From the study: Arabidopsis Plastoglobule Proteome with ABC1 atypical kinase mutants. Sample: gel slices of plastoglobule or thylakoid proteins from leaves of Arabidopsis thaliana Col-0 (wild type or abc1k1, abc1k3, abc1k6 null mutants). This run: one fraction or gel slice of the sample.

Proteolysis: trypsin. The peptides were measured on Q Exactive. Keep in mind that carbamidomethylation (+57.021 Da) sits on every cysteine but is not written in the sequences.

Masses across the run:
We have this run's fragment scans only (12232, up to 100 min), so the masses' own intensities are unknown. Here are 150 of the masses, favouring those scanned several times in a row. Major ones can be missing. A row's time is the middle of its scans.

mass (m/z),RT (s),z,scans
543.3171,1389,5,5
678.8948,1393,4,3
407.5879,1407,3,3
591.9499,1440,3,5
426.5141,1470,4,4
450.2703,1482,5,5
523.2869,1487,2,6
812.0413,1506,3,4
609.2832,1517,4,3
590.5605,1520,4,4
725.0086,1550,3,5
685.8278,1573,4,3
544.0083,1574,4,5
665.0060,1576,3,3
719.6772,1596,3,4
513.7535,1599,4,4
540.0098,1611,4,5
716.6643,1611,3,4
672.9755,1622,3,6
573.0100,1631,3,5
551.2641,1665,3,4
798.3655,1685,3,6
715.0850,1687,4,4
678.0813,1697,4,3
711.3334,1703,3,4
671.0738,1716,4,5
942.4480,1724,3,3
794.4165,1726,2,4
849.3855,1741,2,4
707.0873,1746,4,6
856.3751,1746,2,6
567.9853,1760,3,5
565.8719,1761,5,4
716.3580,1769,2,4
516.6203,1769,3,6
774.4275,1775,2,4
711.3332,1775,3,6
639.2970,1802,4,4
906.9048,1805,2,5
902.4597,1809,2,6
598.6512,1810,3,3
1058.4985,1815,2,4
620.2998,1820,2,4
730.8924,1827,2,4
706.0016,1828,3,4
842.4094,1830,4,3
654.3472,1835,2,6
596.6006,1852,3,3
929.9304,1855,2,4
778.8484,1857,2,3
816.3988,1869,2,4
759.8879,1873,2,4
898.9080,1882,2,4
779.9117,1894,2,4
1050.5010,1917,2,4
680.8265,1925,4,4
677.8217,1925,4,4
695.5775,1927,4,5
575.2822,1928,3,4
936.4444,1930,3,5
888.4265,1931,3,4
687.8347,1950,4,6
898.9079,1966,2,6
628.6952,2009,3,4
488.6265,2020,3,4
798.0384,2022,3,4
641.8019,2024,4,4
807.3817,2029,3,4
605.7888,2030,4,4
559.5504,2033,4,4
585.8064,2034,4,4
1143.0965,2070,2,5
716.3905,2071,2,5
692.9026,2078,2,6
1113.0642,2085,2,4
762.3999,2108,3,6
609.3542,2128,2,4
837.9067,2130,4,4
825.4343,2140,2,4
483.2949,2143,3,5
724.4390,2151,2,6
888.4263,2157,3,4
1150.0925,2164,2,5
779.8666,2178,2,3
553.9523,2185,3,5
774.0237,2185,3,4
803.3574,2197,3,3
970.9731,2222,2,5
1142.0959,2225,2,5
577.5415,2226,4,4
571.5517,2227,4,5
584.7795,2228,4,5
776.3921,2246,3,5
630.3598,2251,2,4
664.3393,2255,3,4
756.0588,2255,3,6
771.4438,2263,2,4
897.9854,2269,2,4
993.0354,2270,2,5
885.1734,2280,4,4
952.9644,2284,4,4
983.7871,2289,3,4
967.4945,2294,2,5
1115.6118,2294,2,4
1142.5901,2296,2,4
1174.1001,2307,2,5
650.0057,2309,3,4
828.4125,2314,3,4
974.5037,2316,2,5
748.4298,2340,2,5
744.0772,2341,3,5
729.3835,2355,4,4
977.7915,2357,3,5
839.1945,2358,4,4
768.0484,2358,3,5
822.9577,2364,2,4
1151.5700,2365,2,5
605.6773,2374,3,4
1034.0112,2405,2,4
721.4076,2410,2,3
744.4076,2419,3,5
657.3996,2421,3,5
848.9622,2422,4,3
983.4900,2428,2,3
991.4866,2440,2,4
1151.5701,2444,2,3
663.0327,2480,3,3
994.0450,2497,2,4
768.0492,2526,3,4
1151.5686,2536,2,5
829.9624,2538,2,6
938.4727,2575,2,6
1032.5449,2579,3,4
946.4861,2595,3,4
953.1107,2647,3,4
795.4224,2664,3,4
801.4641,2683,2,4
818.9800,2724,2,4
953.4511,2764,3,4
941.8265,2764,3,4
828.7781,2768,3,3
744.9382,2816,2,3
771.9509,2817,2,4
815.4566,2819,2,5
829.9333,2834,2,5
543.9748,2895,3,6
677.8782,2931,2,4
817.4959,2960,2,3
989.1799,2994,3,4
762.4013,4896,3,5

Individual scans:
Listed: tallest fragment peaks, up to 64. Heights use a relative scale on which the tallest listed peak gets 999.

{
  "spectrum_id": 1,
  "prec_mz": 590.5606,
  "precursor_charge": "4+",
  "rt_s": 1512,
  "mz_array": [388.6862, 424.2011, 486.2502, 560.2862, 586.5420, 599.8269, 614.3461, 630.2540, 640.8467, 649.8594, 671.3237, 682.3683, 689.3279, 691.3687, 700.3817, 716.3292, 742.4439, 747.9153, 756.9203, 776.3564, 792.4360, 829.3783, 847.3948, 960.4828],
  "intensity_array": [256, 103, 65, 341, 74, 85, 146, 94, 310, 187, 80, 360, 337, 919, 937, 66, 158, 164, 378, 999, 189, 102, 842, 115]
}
Peak annotations: 388.6862: y6^2, 424.2011: y7^2, 560.2862: y4, 614.3461: b5, 640.8467: b11-H2O^2, 649.8594: b11^2, 671.3237: y5-H2O, 689.3279: y5, 691.3687: b12-H2O^2, 700.3817: b12^2, 742.4439: b6, 747.9153: b13-H2O^2, 756.9203: b13^2, 776.3564: y6, 792.4360: b14^2, 829.3783: y7-H2O, 847.3948: y7, 960.4828: y8
Putative IDs:
  KKEEVKPQETTTLASEFEHK (0.90)
From: Dehydrin ERD10 (ERD10, P42759)

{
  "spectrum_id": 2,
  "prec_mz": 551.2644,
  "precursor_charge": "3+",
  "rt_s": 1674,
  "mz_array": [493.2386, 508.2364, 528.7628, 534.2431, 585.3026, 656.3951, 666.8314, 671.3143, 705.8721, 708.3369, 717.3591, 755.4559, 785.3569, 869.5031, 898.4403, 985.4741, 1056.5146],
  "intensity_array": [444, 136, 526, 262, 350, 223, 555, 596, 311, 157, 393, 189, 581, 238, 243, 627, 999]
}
Peak annotations: 493.2386: y8^2, 528.7628: y9^2, 585.3026: y10^2, 666.8314: y11^2, 671.3143: y5, 717.3591: y12^2, 785.3569: y6, 898.4403: y7, 985.4741: y8, 1056.5146: y9
Putative IDs:
  M(+15.99)ATYLASLNHEETR (0.99)
From: Porphobilinogen deaminase, chloroplastic (HEMC, Q43316)

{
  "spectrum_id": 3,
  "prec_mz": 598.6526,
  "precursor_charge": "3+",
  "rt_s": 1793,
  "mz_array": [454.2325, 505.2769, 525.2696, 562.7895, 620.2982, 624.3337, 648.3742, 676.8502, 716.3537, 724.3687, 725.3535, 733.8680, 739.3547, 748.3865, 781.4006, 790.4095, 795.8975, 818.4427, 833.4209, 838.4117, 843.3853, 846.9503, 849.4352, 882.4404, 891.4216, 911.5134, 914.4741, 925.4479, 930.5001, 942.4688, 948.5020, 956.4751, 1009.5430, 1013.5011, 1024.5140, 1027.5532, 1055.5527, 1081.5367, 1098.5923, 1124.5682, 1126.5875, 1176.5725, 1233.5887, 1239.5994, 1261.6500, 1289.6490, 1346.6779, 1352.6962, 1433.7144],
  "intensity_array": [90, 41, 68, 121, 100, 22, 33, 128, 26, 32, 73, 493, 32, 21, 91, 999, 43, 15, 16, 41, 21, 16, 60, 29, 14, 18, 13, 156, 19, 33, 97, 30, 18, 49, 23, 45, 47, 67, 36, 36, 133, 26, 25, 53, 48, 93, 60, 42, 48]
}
Peak annotations: 454.2325: y4, 505.2769: y9^2, 525.2696: y5, 562.7895: y10^2, 620.2982: y11^2, 624.3337: y6, 676.8502: y12^2, 725.3535: y13-NH3^2, 733.8680: y13^2, 781.4006: y14-H2O^2, 790.4095: y14^2, 846.9503: y15^2, 1009.5430: y9, 1124.5682: y10, 1239.5994: y11, 1352.6962: y12
Putative IDs:
  TIINLDDRTQVAYGSK (0.99)
From: Sedoheptulose-1,7-bisphosphatase, chloroplastic (At3g55800, P46283)

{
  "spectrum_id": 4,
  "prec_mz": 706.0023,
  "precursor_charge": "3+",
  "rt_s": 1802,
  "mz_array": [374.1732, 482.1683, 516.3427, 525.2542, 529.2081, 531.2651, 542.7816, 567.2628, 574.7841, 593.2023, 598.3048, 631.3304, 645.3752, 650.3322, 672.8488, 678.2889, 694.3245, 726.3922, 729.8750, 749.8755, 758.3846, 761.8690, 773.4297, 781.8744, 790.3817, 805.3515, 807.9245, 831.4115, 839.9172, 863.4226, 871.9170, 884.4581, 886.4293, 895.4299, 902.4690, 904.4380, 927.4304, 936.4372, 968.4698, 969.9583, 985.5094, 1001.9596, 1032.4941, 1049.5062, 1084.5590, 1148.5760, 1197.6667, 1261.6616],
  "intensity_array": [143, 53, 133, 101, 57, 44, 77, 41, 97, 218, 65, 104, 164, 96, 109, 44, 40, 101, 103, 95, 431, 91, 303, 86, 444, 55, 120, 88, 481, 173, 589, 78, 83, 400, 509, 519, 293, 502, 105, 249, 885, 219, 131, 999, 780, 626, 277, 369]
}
Peak annotations: 374.1732: b3, 482.1683: internal-YGNM(+15.99), 525.2542: y8^2, 574.7841: y9^2, 631.3304: y10^2, 645.3752: y5, 729.8750: y12-CH4SO^2, 758.3846: y13-CH4SO^2, 761.8690: y12^2, 773.4297: y6, 781.8744: y13-NH3^2, 790.3817: y13^2, 839.9172: y14-CH4SO^2, 871.9170: y14^2, 884.4581: y7-H2O, 902.4690: y7, 904.4380: y15-CH4SO^2, 927.4304: y15-H2O^2, 936.4372: y15^2, 969.9583: y16-CH4SO^2, 985.5094: y8-CH4SO, 1001.9596: y16^2, 1032.4941: y8-NH3, 1049.5062: y8, 1148.5760: y9, 1197.6667: y10-CH4SO, 1261.6616: y10
Putative IDs:
  LMEYGNM(+15.99)LVM(+15.99)EQENVKR (0.99)
From: Ribulose bisphosphate carboxylase/oxygenase activase, chloroplastic (RCA, P10896)

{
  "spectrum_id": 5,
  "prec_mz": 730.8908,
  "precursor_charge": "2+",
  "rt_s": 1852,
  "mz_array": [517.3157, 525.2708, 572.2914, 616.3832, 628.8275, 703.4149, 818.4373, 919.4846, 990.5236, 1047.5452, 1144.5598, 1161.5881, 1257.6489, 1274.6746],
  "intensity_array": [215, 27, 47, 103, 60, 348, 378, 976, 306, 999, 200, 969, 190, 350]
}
Peak annotations: 517.3157: y5, 525.2708: b6-NH3, 572.2914: y12-H2O^2, 616.3832: y6, 703.4149: y7, 818.4373: y8, 919.4846: y9, 990.5236: y10, 1047.5452: y11, 1144.5598: y12-NH3, 1161.5881: y12, 1257.6489: y13-NH3, 1274.6746: y13
Putative IDs:
  SVLNGATDSVSVVGR (0.99)
From: ATP phosphoribosyltransferase 2, chloroplastic (HISN1B, Q8GSJ1)

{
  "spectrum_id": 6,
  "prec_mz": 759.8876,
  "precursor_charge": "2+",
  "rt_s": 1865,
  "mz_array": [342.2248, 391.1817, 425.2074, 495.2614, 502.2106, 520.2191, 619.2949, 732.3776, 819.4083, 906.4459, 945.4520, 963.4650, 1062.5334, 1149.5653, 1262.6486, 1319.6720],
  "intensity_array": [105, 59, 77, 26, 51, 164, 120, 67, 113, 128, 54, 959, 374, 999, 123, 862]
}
Peak annotations: 391.1817: y3, 502.2106: y4-H2O, 619.2949: y5, 732.3776: y6, 819.4083: y7, 906.4459: y8, 945.4520: y9-H2O, 963.4650: y9, 1062.5334: y10, 1149.5653: y11, 1262.6486: y12, 1319.6720: y13
Putative IDs:
  AQGLSVGSSLVEEDK (0.99)
From: Phosphoglycerate kinase 1, chloroplastic (PGK1, Q9LD57) (or a close relative)

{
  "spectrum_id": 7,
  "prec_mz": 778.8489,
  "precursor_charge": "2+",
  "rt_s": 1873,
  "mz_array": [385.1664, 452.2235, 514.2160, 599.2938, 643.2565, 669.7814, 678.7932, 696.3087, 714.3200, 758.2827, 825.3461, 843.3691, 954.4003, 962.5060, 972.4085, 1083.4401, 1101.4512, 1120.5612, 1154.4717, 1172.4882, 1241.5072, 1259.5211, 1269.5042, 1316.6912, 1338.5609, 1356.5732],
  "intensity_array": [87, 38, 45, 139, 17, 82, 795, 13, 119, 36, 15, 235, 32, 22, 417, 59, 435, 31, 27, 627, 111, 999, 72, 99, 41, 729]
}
Peak annotations: 452.2235: y3, 514.2160: internal-PSAEE, 599.2938: y4, 643.2565: internal-PSAEEE, 669.7814: y11-H2O^2, 678.7932: y11^2, 843.3691: b8, 954.4003: y7-H2O, 972.4085: y7, 1083.4401: y8-H2O, 1101.4512: y8, 1154.4717: y9-H2O, 1172.4882: y9, 1241.5072: y10-H2O, 1259.5211: y10, 1338.5609: y11-H2O, 1356.5732: y11
Putative IDs:
  SIPSAEEEDFNYR (0.99)
From: Photosystem II stability/assembly factor HCF136, chloroplastic (HCF136, O82660)

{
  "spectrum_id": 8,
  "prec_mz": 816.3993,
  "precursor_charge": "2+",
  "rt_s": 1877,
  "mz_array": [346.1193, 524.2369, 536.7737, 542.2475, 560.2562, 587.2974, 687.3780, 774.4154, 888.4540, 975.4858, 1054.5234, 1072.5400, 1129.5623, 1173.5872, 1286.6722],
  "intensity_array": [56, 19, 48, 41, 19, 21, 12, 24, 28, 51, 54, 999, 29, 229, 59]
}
Peak annotations: 536.7737: y10^2, 542.2475: b5-H2O, 560.2562: b5, 587.2974: y11^2, 687.3780: y6, 774.4154: y7, 888.4540: y8, 975.4858: y9, 1054.5234: y10-H2O, 1072.5400: y10, 1173.5872: y11, 1286.6722: y12
Putative IDs:
  ESELTPSNSNILDGR (0.99)
From: Peptidyl-prolyl cis-trans isomerase CYP38, chloroplastic (CYP38, Q9SSA5)

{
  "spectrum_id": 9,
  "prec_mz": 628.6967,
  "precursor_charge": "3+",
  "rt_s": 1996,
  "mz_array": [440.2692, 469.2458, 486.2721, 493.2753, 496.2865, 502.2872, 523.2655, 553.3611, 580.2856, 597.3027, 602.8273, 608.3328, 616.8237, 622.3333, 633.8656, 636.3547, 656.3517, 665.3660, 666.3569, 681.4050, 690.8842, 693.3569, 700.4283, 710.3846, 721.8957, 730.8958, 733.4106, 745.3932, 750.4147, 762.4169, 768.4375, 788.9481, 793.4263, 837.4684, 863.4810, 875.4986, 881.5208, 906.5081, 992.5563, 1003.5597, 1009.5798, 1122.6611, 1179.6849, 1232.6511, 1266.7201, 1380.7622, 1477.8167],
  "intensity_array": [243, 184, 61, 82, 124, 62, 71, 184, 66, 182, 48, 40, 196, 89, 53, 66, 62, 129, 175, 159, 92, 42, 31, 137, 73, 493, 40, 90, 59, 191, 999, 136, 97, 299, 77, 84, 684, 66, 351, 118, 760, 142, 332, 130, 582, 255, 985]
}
Peak annotations: 496.2865: y9-H2O^2, 597.3027: internal-PNSGIQ, 633.8656: y12^2, 681.4050: y6, 690.8842: y13^2, 730.8958: y14-NH3^2, 745.3932: b8-NH3, 762.4169: b8, 768.4375: y7, 788.9481: y15^2, 837.4684: y16^2, 875.4986: b9, 881.5208: y8, 992.5563: y9-NH3, 1003.5597: b10, 1009.5798: y9, 1122.6611: y10, 1179.6849: y11, 1266.7201: y12, 1380.7622: y13, 1477.8167: y14
Putative IDs:
  PIPVPNSGIQISQLGHVK (0.99)
From: Chloroplast stem-loop binding protein of 41 kDa b, chloroplastic (CSP41B, Q9SA52)

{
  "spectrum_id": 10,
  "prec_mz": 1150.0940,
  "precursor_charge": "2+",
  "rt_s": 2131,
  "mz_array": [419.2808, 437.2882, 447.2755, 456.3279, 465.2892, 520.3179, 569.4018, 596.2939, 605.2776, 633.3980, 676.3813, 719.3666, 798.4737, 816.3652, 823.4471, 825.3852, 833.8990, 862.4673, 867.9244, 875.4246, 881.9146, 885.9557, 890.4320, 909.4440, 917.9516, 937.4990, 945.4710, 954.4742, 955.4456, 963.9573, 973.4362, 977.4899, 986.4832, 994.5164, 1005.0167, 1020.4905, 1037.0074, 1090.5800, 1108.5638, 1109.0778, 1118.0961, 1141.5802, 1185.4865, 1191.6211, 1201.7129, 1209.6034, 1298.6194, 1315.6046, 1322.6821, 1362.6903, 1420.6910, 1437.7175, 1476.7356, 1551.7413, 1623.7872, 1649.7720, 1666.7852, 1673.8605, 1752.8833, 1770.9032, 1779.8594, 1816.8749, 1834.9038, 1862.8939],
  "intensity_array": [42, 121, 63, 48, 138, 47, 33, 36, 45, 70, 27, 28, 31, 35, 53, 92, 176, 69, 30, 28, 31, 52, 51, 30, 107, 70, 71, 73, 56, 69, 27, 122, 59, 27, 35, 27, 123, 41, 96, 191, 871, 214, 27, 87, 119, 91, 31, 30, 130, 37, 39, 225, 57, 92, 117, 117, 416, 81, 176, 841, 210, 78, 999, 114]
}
Peak annotations: 437.2882: a4, 447.2755: b4-H2O, 465.2892: b4, 520.3179: y4, 569.4018: y5-CH4SO, 596.2939: b11-H2O^2, 633.3980: y5, 676.3813: b6, 719.3666: b13^2, 798.4737: y7-CH4SO, 823.4471: b7, 825.3852: b15-NH3^2, 833.8990: b15^2, 862.4673: y7, 881.9146: b16-NH3^2, 885.9557: y16-CH4SO^2, 890.4320: b16^2, 909.4440: y16-NH3^2, 917.9516: y16^2, 937.4990: b8, 955.4456: b17-NH3^2, 963.9573: b17^2, 977.4899: y8, 986.4832: y17^2, 994.5164: b9, 1020.4905: b18^2, 1037.0074: y18^2, 1090.5800: y9, 1108.5638: b10, 1118.0961: parent-CH4SO^2, 1141.5802: parent-NH3^2, 1191.6211: y10, 1209.6034: b11, 1322.6821: b12, 1362.6903: y12, 1420.6910: b13-NH3, 1437.7175: b13, 1476.7356: y13, 1551.7413: b14, 1623.7872: y14, 1649.7720: b15-NH3, 1666.7852: b15, 1673.8605: y15-CH4SO, 1770.9032: y16-CH4SO, 1779.8594: b16, 1816.8749: y16-H2O, 1834.9038: y16, 1862.8939: b17-CH4SO
Putative IDs:
  IITHPNFNGNTLDNDIM(+15.99)LIK (0.99)
From: Trypsin (P00761, Sus scrofa), a common contaminant

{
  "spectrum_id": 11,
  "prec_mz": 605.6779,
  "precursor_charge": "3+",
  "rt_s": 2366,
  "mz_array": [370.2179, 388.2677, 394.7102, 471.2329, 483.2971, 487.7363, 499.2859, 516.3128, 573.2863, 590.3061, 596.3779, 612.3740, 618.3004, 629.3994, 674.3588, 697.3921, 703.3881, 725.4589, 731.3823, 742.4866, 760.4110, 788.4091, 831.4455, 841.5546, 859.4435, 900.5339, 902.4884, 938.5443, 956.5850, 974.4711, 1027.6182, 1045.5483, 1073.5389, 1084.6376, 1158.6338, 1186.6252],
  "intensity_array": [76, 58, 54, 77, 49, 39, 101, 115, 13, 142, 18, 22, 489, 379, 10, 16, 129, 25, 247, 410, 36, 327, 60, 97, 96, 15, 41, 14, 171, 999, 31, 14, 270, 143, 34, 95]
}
Peak annotations: 394.7102: b8^2, 471.2329: b5, 483.2971: internal-ILQQ, 487.7363: b10^2, 499.2859: y4-NH3, 516.3128: y4, 590.3061: a6, 612.3740: y5-NH3, 618.3004: b6, 629.3994: y5, 703.3881: a7, 725.4589: y6-NH3, 731.3823: b7, 742.4866: y6, 760.4110: a8, 788.4091: b8, 831.4455: a9, 841.5546: y7, 859.4435: b9, 956.5850: y8, 974.4711: b10, 1027.6182: y9, 1045.5483: a11, 1073.5389: b11, 1084.6376: y10, 1158.6338: a12, 1186.6252: b12
Putative IDs:
  RAEGGFLGADVILQQLK (0.99)
From: Aminomethyltransferase, mitochondrial (GDCST, O65396)

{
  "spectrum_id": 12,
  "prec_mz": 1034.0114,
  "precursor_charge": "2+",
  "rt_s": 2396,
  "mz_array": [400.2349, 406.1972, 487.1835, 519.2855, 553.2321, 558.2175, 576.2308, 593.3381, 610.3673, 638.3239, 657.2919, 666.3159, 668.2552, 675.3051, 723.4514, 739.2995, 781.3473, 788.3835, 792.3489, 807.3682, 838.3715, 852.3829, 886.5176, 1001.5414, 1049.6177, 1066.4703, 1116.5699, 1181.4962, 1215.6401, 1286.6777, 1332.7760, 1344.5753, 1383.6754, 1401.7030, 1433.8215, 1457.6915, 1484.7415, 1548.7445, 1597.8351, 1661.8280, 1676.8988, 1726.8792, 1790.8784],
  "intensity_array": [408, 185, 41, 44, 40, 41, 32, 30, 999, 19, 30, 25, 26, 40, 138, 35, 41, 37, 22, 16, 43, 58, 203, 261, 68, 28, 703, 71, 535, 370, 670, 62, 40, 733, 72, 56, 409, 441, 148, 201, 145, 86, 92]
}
Peak annotations: 400.2349: y3, 406.1972: b3, 519.2855: b4, 553.2321: internal-YELM(+15.99), 593.3381: y5-NH3, 610.3673: y5, 638.3239: a5, 666.3159: b5, 723.4514: y6, 781.3473: b6, 788.3835: b7-CH4SO, 852.3829: b7, 886.5176: y7, 1001.5414: y8, 1066.4703: b9, 1116.5699: y9, 1181.4962: b10, 1215.6401: y10, 1286.6777: y11, 1344.5753: b11, 1383.6754: y12-H2O, 1401.7030: y12, 1484.7415: y13-CH4SO, 1548.7445: y13, 1597.8351: y14-CH4SO, 1661.8280: y14, 1726.8792: y15-CH4SO, 1790.8784: y15
Putative IDs:
  IYELM(+15.99)DAVDDYIPIPQR (0.99)
From: Elongation factor Tu, chloroplastic (TUFA, P17745)

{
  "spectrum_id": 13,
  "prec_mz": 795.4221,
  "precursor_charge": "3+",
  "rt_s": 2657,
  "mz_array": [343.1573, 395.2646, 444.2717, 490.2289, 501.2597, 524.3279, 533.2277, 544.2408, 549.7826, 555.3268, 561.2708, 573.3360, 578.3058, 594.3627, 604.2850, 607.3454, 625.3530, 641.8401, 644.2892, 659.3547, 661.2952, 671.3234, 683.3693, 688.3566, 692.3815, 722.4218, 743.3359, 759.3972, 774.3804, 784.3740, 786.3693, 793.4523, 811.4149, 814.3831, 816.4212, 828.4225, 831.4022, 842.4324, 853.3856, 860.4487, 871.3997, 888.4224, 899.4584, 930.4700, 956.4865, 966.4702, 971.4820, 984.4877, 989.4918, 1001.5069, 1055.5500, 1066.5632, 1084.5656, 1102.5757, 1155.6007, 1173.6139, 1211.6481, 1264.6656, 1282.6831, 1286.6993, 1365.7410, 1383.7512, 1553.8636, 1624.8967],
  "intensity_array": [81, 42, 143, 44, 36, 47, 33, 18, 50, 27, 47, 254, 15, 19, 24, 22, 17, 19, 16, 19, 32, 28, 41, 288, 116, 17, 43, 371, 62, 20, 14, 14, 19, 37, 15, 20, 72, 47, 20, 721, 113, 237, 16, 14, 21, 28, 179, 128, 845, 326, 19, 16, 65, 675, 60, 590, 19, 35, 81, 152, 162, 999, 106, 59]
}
Peak annotations: 395.2646: internal-LPLA, 490.2289: b4, 544.2408: b5-NH3, 555.3268: y5-H2O, 561.2708: b5, 573.3360: y5, 578.3058: y11-H2O^2, 625.3530: internal-PLAIET, 683.3693: y13-H2O^2, 692.3815: y13^2, 743.3359: b7-NH3, 759.3972: y7, 831.4022: b8, 842.4324: y8-H2O, 860.4487: y8, 871.3997: b9-NH3, 888.4224: b9, 971.4820: y9-H2O, 984.4877: b10-NH3, 989.4918: y9, 1001.5069: b10, 1084.5656: y10-H2O, 1102.5757: y10, 1155.6007: y11-H2O, 1173.6139: y11, 1211.6481: b12, 1264.6656: b13-H2O, 1282.6831: b13, 1286.6993: y12, 1365.7410: y13-H2O, 1383.7512: y13, 1553.8636: y15, 1624.8967: y16
Putative IDs:
  NIDFAQAAGLPLAIETADEGLVR (0.99)
From: NADPH-dependent alkenal/one oxidoreductase, chloroplastic (AOR, Q9ZUC1)

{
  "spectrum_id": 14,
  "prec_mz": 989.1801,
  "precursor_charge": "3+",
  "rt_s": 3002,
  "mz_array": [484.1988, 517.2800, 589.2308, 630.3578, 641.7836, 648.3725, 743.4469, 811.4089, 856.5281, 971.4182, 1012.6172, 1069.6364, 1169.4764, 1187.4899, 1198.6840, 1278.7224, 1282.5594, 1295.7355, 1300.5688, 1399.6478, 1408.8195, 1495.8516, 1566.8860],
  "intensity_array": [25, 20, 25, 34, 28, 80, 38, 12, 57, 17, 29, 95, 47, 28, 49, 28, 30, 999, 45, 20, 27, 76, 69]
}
Peak annotations: 517.2800: y4, 630.3578: y5, 648.3725: y12^2, 743.4469: y6, 856.5281: y7, 1012.6172: y9, 1069.6364: y10, 1169.4764: b11-H2O, 1187.4899: b11, 1198.6840: y11, 1282.5594: b12-H2O, 1295.7355: y12, 1300.5688: b12, 1399.6478: b13, 1408.8195: y13, 1495.8516: y14, 1566.8860: y15
Putative IDs:
  ADDCIGPEVETLVASLPEGGVLLLENVR (0.90)
From: Phosphoglycerate kinase 2, chloroplastic (At1g56190, P50318)

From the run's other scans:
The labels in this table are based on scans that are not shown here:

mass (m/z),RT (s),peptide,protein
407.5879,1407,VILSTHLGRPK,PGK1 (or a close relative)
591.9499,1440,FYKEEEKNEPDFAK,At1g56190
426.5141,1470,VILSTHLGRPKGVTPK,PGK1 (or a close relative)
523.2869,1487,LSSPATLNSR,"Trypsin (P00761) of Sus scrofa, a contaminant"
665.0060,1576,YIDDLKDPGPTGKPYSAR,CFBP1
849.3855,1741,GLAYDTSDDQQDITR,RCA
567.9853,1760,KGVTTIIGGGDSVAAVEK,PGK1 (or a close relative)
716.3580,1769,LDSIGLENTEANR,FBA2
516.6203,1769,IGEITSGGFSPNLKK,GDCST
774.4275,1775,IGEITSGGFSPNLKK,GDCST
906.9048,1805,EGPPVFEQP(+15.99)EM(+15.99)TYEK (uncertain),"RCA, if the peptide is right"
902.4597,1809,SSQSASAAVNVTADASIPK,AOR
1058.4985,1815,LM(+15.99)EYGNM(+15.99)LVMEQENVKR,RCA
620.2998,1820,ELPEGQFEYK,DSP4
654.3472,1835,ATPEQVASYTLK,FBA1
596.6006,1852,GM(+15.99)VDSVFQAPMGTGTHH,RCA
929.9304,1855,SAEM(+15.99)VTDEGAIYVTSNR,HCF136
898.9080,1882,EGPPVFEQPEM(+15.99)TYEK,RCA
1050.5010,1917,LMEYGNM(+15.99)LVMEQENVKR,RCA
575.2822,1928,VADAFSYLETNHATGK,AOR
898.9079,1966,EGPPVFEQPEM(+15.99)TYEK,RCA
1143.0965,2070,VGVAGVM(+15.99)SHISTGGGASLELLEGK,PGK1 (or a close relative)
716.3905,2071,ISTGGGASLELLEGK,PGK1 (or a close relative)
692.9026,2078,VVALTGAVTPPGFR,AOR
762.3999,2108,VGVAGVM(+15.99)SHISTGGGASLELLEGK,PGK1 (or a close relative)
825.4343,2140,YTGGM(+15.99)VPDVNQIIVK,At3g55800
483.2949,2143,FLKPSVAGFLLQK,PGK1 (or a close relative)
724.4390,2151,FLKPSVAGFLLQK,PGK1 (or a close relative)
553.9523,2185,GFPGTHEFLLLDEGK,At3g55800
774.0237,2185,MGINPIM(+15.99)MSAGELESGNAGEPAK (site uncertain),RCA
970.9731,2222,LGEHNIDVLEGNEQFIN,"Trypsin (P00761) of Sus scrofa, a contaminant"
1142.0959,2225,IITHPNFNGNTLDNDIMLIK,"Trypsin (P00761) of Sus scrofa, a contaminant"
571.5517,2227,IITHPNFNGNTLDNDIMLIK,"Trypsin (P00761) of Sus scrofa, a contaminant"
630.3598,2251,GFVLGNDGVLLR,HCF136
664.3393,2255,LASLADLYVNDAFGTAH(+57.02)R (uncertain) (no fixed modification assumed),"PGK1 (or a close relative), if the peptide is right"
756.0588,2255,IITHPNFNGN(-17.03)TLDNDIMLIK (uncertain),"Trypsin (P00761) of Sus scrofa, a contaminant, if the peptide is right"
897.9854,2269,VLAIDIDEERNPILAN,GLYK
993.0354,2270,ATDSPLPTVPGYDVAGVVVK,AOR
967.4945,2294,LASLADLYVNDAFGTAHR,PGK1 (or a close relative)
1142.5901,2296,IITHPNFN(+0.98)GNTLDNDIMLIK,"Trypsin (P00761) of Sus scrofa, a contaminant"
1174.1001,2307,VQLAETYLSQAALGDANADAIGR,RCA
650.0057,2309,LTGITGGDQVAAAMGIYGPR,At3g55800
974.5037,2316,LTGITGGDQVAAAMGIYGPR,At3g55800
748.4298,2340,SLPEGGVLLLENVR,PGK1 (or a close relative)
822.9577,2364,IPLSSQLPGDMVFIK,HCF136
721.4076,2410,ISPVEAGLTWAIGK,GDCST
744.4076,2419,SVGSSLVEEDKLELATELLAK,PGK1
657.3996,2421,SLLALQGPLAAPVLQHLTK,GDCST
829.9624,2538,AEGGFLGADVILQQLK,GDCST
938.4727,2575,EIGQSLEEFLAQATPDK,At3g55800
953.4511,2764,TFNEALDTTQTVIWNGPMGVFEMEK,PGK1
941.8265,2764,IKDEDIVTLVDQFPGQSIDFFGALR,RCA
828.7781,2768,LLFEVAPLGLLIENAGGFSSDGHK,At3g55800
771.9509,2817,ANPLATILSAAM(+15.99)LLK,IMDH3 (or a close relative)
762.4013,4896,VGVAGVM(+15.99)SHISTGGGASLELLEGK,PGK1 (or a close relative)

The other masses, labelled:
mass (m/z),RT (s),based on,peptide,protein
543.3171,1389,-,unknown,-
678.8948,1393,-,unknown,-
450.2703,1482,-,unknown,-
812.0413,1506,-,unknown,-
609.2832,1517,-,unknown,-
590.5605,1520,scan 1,KKEEVKPQETTTLASEFEHK,ERD10
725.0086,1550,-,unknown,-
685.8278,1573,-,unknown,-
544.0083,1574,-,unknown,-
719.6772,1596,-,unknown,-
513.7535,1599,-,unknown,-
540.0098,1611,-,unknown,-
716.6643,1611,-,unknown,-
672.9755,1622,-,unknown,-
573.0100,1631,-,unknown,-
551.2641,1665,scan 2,M(+15.99)ATYLASLNHEETR,HEMC
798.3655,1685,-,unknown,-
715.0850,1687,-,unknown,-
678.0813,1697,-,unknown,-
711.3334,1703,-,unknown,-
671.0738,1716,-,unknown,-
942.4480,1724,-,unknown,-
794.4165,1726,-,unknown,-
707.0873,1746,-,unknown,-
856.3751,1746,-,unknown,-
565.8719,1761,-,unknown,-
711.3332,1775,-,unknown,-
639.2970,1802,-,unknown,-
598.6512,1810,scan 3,TIINLDDRTQVAYGSK,At3g55800
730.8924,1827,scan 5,SVLNGATDSVSVVGR,HISN1B
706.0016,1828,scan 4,LMEYGNM(+15.99)LVM(+15.99)EQENVKR,RCA
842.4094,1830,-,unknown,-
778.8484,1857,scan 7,SIPSAEEEDFNYR,HCF136
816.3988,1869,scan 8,ESELTPSNSNILDGR,CYP38
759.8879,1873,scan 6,AQGLSVGSSLVEEDK,PGK1 (or a close relative)
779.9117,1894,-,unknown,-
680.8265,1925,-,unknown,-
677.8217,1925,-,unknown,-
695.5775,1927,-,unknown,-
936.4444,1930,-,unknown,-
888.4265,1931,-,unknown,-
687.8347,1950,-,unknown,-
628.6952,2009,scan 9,PIPVPNSGIQISQLGHVK,CSP41B
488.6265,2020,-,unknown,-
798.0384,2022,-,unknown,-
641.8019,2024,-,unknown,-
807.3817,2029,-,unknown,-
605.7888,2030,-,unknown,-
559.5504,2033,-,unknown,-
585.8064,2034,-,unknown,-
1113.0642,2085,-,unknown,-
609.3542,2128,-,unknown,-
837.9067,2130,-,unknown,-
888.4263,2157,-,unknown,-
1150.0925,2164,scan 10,IITHPNFNGNTLDNDIM(+15.99)LIK,"Trypsin (P00761) of Sus scrofa, a contaminant"
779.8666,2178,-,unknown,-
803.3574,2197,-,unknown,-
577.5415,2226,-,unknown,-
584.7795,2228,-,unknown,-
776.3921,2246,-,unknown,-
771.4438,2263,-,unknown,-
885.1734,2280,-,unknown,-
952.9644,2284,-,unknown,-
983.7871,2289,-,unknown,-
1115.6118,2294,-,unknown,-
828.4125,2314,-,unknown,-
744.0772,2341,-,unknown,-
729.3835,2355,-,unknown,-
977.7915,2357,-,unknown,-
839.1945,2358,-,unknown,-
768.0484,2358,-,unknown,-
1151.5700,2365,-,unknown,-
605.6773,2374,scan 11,RAEGGFLGADVILQQLK,GDCST
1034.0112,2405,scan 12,IYELM(+15.99)DAVDDYIPIPQR,TUFA
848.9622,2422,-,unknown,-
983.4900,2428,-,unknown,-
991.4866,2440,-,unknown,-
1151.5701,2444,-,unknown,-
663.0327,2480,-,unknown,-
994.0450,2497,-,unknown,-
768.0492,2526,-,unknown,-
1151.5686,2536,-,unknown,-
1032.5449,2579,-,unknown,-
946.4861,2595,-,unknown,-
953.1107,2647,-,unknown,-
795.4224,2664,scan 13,NIDFAQAAGLPLAIETADEGLVR,AOR
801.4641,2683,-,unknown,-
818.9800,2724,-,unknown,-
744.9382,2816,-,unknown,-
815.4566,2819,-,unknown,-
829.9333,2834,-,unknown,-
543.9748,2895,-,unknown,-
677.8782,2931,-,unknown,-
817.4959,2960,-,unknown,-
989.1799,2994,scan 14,ADDCIGPEVETLVASLPEGGVLLLENVR,At1g56190

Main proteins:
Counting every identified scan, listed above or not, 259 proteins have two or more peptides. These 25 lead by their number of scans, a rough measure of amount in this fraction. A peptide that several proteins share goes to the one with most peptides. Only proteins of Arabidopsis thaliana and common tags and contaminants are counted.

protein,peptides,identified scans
"Phosphoglycerate kinase 1, chloroplastic (PGK1, Q9LD57)",94,936
"Trypsin (P00761, Sus scrofa), a common contaminant",26,462
"Ribulose bisphosphate carboxylase/oxygenase activase, chloroplastic (RCA, P10896)",37,213
"Aminomethyltransferase, mitochondrial (GDCST, O65396)",27,84
"Sedoheptulose-1,7-bisphosphatase, chloroplastic (At3g55800, P46283)",21,79
"NADPH-dependent alkenal/one oxidoreductase, chloroplastic (AOR, Q9ZUC1)",26,74
"Elongation factor Tu, chloroplastic (TUFA, P17745)",22,72
"Peptidyl-prolyl cis-trans isomerase CYP38, chloroplastic (CYP38, Q9SSA5)",22,65
"Photosystem II stability/assembly factor HCF136, chloroplastic (HCF136, O82660)",20,62
"Chloroplast stem-loop binding protein of 41 kDa b, chloroplastic (CSP41B, Q9SA52)",16,60
"Phosphoglycerate kinase 2, chloroplastic (At1g56190, P50318)",14,55
"Porphobilinogen deaminase, chloroplastic (HEMC, Q43316)",15,39
"Fructose-bisphosphate aldolase 2, chloroplastic (FBA2, Q944G9)",15,37
"Protease Do-like 1, chloroplastic (DEGP1, O22609)",13,35
"D-glycerate 3-kinase, chloroplastic (GLYK, Q944I4)",16,30
"Chloroplast stem-loop binding protein of 41 kDa a, chloroplastic (CSP41A, Q9LYA9)",13,30
"Fructose-1,6-bisphosphatase 1, chloroplastic (CFBP1, P25851)",13,30
"3-isopropylmalate dehydrogenase 3, chloroplastic (IMDH3, Q9SA14)",13,28
"Cysteine synthase, chloroplastic/chromoplastic (OASB, P47999)",14,26
"Formate dehydrogenase, chloroplastic/mitochondrial (FDH1, Q9S7E4)",14,24
"Phosphoribulokinase, chloroplastic (At1g32060, P25697)",9,24
"Aspartate aminotransferase, chloroplastic (ASP5, P46248)",13,23
"Uroporphyrinogen decarboxylase 2, chloroplastic (HEME2, O22886)",11,23
"Glycerate dehydrogenase HPR, peroxisomal (HPR, Q9C9W5)",12,21
"Isocitrate dehydrogenase [NAD] catalytic subunit 5, mitochondrial (IDH5, Q945K7)",8,21